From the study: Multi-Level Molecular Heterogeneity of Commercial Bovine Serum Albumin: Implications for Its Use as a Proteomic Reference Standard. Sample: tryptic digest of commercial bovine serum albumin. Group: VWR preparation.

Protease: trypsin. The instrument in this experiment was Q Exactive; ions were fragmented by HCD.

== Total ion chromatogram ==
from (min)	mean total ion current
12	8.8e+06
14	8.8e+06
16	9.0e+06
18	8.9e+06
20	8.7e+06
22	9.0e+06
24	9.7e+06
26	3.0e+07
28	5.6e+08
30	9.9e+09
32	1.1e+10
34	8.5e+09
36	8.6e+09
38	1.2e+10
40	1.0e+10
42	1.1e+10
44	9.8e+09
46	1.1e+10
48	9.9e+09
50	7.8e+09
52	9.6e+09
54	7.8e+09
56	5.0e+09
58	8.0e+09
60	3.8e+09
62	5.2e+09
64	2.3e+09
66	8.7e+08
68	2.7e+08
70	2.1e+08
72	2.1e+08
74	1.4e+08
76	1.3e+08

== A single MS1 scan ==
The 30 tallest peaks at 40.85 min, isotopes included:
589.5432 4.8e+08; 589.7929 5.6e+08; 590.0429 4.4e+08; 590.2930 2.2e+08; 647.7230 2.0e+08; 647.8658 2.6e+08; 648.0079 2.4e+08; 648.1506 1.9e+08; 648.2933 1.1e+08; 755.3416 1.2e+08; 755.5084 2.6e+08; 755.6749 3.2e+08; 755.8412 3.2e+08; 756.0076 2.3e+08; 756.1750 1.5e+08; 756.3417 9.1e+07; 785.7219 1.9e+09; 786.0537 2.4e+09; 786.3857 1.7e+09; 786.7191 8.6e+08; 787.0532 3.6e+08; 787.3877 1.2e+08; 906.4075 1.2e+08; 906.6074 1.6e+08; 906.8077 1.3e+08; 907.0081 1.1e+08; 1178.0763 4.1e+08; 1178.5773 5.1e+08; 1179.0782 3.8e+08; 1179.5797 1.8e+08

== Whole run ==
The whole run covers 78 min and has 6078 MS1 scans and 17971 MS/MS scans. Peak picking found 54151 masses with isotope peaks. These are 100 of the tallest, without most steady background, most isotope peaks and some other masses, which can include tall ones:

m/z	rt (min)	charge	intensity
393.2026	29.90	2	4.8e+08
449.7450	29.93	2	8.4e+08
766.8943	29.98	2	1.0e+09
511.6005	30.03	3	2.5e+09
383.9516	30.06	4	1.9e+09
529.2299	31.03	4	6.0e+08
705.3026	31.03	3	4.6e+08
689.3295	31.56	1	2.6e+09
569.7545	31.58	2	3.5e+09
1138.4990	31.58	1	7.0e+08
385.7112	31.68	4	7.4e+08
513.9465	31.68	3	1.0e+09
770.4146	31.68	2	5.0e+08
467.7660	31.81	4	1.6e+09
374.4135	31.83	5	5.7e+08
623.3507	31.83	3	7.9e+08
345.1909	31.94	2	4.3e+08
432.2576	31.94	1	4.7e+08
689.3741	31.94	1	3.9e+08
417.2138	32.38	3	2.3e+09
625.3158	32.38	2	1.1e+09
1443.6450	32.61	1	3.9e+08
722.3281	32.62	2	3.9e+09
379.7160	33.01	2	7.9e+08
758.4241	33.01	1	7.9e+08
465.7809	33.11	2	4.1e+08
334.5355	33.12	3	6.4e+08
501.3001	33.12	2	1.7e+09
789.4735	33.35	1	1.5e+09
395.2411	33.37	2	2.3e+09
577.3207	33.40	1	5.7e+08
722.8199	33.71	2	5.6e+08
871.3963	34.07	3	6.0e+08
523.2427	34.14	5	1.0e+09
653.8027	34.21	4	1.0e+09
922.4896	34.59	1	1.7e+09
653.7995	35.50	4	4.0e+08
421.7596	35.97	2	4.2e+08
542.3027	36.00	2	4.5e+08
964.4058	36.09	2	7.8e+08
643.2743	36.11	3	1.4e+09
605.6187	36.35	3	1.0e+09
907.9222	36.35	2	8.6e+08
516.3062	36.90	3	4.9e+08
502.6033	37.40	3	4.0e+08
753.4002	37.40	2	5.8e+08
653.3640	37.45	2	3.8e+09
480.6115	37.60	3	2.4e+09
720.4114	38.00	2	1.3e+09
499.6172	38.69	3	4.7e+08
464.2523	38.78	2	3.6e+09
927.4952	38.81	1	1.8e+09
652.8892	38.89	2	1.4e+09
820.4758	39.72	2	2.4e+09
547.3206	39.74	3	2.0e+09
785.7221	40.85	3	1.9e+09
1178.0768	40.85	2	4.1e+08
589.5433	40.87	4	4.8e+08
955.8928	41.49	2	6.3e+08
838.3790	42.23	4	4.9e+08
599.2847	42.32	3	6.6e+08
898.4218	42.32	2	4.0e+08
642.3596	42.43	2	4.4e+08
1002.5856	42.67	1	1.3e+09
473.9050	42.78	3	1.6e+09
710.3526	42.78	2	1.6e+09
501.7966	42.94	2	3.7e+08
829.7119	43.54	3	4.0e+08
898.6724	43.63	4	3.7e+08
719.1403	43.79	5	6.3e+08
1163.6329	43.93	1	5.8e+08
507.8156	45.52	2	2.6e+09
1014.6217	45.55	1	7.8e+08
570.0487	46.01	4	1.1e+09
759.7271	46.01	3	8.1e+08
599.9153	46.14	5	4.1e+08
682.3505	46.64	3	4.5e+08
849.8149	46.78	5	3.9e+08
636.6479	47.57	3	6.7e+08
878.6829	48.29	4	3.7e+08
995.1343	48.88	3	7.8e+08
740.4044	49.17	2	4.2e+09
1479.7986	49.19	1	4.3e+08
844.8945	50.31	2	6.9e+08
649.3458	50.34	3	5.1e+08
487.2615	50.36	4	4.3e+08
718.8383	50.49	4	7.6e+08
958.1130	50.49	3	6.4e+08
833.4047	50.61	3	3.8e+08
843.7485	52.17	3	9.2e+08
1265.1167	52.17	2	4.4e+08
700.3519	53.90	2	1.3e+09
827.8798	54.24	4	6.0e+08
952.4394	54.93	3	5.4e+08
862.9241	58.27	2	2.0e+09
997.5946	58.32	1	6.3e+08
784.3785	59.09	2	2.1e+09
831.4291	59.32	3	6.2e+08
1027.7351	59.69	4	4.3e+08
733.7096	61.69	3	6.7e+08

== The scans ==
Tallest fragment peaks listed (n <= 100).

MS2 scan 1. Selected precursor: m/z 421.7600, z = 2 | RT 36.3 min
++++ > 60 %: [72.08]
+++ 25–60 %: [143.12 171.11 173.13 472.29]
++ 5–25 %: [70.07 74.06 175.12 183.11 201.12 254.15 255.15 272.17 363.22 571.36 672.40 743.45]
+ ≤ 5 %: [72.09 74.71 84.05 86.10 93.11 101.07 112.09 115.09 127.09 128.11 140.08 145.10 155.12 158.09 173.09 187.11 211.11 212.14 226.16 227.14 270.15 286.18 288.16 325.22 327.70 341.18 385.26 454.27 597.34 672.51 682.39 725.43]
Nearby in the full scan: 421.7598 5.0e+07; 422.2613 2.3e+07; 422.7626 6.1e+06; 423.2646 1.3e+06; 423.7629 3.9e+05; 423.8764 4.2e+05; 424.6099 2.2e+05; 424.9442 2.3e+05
What each peak is: y1 +R (175.12), y2 +P (272.17), y3 +L (385.26), y4 +S (472.29), y5 +V (571.36), y5++ (286.18), y6 +T (672.40), y7 +A (743.45), b2 +VA (171.11), y1-NH3 (158.09), y2-NH3 (255.15), y4-H2O (454.27), y6-H2O++ (327.70), y7-H2O (725.43), y7-H2O++ (363.22), b3-H2O (254.15), a2 (143.12), int. AT-CO (145.10), int. AT (173.09), int. TV-CO (173.13), int. TV-H2O (183.11), int. VS (187.11), int. TV (201.12), int. TVS-H2O (270.15), int. TVS (288.16), Imm-P (70.07), Imm-V (72.08), Imm-T (74.06), Imm-L/I (86.10), Imm-R-NH3 (112.09)
Likeliest peptide: VATVSLPR [high]
From: Trypsin (P00761, Sus scrofa), a common contaminant

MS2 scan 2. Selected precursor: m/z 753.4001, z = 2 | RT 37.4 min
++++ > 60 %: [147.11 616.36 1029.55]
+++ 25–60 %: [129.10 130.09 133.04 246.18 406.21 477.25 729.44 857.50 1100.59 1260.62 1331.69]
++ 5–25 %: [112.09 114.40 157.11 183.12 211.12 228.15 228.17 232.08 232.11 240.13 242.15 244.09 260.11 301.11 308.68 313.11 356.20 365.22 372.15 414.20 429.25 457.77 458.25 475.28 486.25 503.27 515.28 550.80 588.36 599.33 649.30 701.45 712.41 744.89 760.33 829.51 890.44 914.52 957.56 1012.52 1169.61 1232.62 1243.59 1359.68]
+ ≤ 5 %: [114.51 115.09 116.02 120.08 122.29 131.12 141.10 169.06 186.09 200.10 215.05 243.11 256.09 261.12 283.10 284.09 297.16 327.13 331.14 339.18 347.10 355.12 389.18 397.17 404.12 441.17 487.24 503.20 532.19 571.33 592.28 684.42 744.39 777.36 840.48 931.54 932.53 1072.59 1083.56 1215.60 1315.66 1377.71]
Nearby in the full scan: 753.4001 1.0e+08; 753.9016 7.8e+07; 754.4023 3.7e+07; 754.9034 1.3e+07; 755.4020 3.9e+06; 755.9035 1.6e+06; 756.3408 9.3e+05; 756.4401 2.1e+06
What each peak is: y1 +K (147.11), y2 +V (246.18), y3 +C[Carbamidomethyl] (406.21), y4 +A (477.25), y5 +D (592.28), y6 +G (649.30), y7 +Q (777.36), y7++ (389.18), y8 +L (890.44), b2 +RA (228.15), b3 +Q (356.20), b4 +F (503.27), b5 +I (616.36), b6 +L (729.44), b6++ (365.22), b7 +Q (857.50), b7++ (429.25), b8 +G (914.52), b8++ (457.77), b9 +D (1029.55), b9++ (515.28), b10 +A (1100.59), b10++ (550.80), b11 +C[Carbamidomethyl] (1260.62), b12 +V (1359.68), y1-H2O (129.10), y1-NH3 (130.09), y2-H2O (228.17), y7-NH3 (760.33), y12-H2O (1331.69), b2-NH3 (211.12), b3-NH3 (339.18), b4-NH3 (486.25), b5-NH3 (599.33), b6-NH3 (712.41), b7-NH3 (840.48), b9-NH3 (1012.52), b10-NH3 (1083.56), b11-NH3 (1243.59), a4 (475.28), a5 (588.36), a6 (701.45), a7 (829.51), a10 (1072.59), a11 (1232.62), prec-H2O++ (744.39), prec-NH3++ (744.89), int. QG (186.09), int. AQ (200.10), int. AC[Carbamidomethyl] (232.08), int. C[Carbamidomethyl]V-CO (232.11), int. LQ (242.15), int. GDA (244.09), int. C[Carbamidomethyl]V (260.11), int. QGD (301.11), int. AC[Carbamidomethyl]V (331.14), int. DAC[Carbamidomethyl] (347.10), int. QGDA (372.15), int. GDAC[Carbamidomethyl] (404.12), int. LQGD (414.20), Imm-R-NH3 (112.09), Imm-F (120.08), Imm-C(cam) (133.04)
Likeliest peptide: RAQFILQGDAC[Carbamidomethyl]VK [high]
From: Complement C3 (C3, Q2UVX4)

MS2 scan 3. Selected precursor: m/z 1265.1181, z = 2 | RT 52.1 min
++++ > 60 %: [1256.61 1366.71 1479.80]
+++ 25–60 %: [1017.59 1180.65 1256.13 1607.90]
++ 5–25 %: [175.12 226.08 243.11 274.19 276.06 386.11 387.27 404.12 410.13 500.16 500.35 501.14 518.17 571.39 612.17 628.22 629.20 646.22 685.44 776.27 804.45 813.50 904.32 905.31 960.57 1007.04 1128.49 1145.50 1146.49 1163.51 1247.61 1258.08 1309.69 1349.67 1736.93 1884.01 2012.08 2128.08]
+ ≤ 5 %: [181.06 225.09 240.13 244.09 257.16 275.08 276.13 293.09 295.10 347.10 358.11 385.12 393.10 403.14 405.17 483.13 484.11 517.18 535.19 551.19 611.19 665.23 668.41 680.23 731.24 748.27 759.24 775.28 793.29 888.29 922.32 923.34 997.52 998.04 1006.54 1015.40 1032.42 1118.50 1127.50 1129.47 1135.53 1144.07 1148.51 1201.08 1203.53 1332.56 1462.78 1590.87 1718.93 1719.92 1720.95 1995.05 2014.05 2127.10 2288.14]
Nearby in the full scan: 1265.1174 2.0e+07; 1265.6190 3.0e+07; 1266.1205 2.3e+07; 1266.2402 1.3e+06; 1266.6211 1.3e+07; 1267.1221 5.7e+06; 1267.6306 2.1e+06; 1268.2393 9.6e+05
What each peak is: y1 +R (175.12), y2 +V (274.19), y3 +I (387.27), y4 +L (500.35), y5 +A (571.39), y6 +N (685.44), y7 +Q (813.50), y8 +F (960.57), y9 +G (1017.59), y10 +Y (1180.65), y11 +E (1309.69), y12 +G (1366.71), y13 +L (1479.80), y14 +K (1607.90), y14++ (804.45), y15 +E (1736.93), y16 +F (1884.01), y17 +Q (2012.08), y17++ (1006.54), y18 +D (2127.10), y19++ +C[Carbamidomethyl] (1144.07), y20++ +N (1201.08), b2 +QN (243.11), b3 +C[Carbamidomethyl] (403.14), b4 +D (518.17), b5 +Q (646.22), b6 +F (793.29), b7 +E (922.32), b9 +KL (1163.51), y2-NH3 (257.16), y6-NH3 (668.41), y12-NH3 (1349.67), y13-NH3 (1462.78), y14-NH3 (1590.87), y15-H2O (1718.93), y15-NH3 (1719.92), y17-NH3 (1995.05), y17-H2O++ (997.52), y19-NH3++ (1135.53), b2-H2O (225.09), b2-NH3 (226.08), b3-H2O (385.12), b3-NH3 (386.11), b4-H2O (500.16), b4-NH3 (501.14), b5-H2O (628.22), b5-NH3 (629.20), b6-H2O (775.28), b6-NH3 (776.27), b7-H2O (904.32), b7-NH3 (905.31), b8-H2O (1032.42), b9-H2O (1145.50), b9-NH3 (1146.49), b11-NH3 (1332.56), prec-NH3++ (1256.61), int. DQ (244.09), int. NC[Carbamidomethyl] (275.08), int. C[Carbamidomethyl]D (276.06), int. C[Carbamidomethyl]DQ (404.12), int. C[Carbamidomethyl]DQF (551.19), y17++ iso1 (1007.04)
Likeliest peptide: QNC[Carbamidomethyl]DQFEKLGEYGFQNALIVR [high]
From: Albumin (ALB, P02769)

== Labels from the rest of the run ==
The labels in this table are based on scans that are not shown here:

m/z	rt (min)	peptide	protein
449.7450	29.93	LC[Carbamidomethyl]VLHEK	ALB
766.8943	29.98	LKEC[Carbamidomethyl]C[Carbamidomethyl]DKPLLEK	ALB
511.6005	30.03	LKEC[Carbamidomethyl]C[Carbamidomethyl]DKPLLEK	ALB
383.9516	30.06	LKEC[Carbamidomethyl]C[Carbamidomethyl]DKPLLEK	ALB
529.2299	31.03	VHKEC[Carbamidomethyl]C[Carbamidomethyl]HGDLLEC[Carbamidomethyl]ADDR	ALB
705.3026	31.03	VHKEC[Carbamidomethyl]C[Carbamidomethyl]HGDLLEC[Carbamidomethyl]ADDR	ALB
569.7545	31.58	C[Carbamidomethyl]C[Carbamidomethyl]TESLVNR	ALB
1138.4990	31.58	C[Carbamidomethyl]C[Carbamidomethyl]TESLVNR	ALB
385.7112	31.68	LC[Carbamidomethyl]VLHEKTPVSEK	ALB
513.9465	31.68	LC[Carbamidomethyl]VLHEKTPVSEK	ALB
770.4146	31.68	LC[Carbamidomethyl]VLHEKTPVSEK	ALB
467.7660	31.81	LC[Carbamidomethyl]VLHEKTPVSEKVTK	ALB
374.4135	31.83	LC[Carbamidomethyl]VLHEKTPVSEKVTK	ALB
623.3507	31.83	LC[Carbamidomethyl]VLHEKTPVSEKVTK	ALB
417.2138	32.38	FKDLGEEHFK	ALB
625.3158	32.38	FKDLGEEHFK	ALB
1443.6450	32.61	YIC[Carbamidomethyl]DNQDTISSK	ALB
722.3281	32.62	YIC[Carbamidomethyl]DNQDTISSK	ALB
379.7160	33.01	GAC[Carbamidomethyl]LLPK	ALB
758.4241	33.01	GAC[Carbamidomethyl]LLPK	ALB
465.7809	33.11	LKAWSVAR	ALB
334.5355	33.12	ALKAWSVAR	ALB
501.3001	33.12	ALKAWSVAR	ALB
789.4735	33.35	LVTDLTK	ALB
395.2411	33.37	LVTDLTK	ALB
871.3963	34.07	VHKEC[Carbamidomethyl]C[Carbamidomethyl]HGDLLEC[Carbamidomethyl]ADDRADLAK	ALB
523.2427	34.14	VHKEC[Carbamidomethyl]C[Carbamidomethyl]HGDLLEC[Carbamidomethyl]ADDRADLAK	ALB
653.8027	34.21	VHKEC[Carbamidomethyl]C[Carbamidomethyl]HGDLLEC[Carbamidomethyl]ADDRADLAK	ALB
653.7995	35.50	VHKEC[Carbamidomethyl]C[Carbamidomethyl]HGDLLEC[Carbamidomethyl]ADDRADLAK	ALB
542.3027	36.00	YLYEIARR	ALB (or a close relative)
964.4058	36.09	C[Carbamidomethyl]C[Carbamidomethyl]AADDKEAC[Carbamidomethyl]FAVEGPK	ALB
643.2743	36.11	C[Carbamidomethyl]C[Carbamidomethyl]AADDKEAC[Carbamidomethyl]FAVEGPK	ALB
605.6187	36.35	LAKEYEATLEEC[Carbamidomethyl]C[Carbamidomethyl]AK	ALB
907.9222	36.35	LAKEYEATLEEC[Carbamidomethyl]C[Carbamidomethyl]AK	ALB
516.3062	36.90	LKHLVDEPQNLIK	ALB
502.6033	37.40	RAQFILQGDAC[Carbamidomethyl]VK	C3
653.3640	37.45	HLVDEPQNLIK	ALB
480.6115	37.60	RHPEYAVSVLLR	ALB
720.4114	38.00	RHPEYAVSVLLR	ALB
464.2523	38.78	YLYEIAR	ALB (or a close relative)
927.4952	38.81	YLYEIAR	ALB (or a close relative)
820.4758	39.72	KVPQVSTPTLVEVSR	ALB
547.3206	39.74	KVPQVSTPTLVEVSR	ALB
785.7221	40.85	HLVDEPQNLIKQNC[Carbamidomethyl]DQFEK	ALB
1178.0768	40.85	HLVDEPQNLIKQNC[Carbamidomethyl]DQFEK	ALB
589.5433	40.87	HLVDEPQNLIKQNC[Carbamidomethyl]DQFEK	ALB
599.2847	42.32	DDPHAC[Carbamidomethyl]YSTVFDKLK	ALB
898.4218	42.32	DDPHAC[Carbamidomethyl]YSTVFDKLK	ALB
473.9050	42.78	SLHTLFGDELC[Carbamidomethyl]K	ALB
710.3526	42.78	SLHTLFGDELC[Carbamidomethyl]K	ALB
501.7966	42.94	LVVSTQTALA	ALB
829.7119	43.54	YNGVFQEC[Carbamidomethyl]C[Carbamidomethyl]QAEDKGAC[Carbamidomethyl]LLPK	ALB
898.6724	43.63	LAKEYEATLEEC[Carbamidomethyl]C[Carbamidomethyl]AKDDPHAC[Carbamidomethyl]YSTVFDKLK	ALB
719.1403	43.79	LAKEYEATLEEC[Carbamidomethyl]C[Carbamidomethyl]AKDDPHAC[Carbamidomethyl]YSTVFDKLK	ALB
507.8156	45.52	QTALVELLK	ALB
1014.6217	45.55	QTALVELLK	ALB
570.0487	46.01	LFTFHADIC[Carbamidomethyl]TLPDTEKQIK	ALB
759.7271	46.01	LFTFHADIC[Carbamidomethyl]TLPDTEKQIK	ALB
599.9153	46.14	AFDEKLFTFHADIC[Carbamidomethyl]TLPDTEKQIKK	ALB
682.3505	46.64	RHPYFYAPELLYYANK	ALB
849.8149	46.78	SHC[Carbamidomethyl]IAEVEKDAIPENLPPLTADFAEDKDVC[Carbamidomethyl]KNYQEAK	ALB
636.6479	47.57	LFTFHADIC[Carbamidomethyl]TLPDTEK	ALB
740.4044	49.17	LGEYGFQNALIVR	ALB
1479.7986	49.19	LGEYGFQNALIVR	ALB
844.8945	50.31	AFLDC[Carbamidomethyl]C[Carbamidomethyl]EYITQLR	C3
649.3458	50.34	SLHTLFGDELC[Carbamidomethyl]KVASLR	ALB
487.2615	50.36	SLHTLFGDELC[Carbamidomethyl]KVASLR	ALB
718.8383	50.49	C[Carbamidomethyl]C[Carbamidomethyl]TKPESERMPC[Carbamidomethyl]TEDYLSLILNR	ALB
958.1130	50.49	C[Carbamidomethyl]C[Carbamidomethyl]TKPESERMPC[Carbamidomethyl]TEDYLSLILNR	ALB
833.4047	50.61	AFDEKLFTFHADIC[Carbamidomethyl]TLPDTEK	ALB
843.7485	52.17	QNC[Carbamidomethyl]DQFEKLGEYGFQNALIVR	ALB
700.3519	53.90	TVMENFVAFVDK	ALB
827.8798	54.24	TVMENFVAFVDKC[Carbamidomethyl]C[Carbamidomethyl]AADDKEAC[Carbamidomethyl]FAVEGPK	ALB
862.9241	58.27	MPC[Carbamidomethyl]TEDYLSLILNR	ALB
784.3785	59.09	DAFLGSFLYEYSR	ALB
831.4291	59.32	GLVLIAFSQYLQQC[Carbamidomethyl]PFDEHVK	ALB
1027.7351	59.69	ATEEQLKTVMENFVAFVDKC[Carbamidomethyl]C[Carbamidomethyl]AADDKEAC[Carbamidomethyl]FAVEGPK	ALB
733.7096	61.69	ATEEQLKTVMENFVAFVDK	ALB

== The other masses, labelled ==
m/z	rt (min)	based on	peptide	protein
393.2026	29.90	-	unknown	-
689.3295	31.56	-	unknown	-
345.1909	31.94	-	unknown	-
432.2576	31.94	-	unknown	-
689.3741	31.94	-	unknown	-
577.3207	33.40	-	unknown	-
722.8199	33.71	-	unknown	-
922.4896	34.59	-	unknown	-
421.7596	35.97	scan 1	VATVSLPR	Trypsin (P00761) of Sus scrofa, a contaminant
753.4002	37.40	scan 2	RAQFILQGDAC[Carbamidomethyl]VK	C3
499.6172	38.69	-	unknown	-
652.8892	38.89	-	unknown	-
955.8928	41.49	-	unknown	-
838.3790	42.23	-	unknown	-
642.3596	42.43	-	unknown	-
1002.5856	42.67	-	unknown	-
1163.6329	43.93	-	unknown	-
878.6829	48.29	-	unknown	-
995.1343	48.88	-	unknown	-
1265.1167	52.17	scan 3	QNC[Carbamidomethyl]DQFEKLGEYGFQNALIVR	ALB
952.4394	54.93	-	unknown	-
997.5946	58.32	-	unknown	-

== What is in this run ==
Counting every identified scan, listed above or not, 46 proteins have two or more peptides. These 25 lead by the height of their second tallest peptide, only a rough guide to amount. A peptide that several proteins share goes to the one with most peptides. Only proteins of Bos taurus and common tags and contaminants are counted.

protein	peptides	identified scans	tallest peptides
Albumin (ALB, P02769)	293	2790	4.2e+09 3.9e+09 3.8e+09
Complement C3 (C3, Q2UVX4)	24	59	6.9e+08 5.8e+08 1.7e+08
Alpha-1-acid glycoprotein (ORM1, Q3SZR3)	20	45	3.6e+08 1.5e+08 1.0e+08
Trypsin (P00761, Sus scrofa), a common contaminant	4	10	4.2e+08 7.7e+07 1.0e+07
Alpha-S1-casein (CSN1S1, P02662)	8	21	1.2e+08 7.2e+07 3.6e+07
Transthyretin (TTR, O46375)	10	24	7.2e+07 7.1e+07 3.9e+07
Beta-casein (CSN2, P02666)	7	26	1.1e+08 6.4e+07 3.5e+07
Antithrombin-III (SERPINC1, P41361)	9	20	6.2e+07 4.5e+07 1.6e+07
Complement C4 (C4, P01030)	7	16	5.9e+07 3.9e+07 2.6e+07
Alpha-S2-casein (CSN1S2, P02663)	10	16	6.4e+07 3.7e+07 2.2e+07
Keratin, type II cytoskeletal 1 (KRT1, P04264, Homo sapiens), a common contaminant	17	24	2.8e+07 2.8e+07 2.5e+07
CD5 molecule like (CD5L, A6QNW7)	10	25	4.6e+07 2.7e+07 2.2e+07
Keratin, type I cytoskeletal 9 (KRT9, P35527, Homo sapiens), a common contaminant	12	21	3.0e+07 2.2e+07 1.8e+07
IGL@ protein (IGL@, Q3T101)	11	14	2.7e+07 2.1e+07 9.2e+06
Kappa-casein (CSN3, P02668)	5	12	4.3e+07 1.9e+07 9.9e+06
Beta-lactoglobulin (LGB, P02754)	9	13	5.2e+07 1.7e+07 4.7e+06
Keratin, type II cytoskeletal 2 epidermal (KRT2, P35908, Homo sapiens), a common contaminant	11	12	1.4e+07 1.4e+07 5.6e+06
Serpin family G member 1 (SERPING1, A0AAA9TZ37)	4	5	1.5e+07 1.4e+07 3.0e+06
Hemopexin (HPX, Q3SZV7)	2	3	1.6e+07 1.1e+07
Keratin, type I cytoskeletal 10 (KRT10, P13645, Homo sapiens), a common contaminant	10	12	1.6e+07 1.0e+07 7.2e+06
Alpha-lactalbumin (LALBA, P00711)	5	7	2.1e+07 9.5e+06 3.4e+06
Alpha-1-antiproteinase (SERPINA1, P34955)	4	4	8.9e+06 7.4e+06 3.8e+06
Serotransferrin (TF, Q29443)	10	16	4.3e+07 6.6e+06 6.6e+06
Albumin (ALB, P02768, Homo sapiens), a common contaminant	2	2	6.5e+06 6.1e+06
Extracellular matrix protein 1 (ECM1, A0ABI0P3X9)	6	7	1.0e+07 5.7e+06 2.1e+06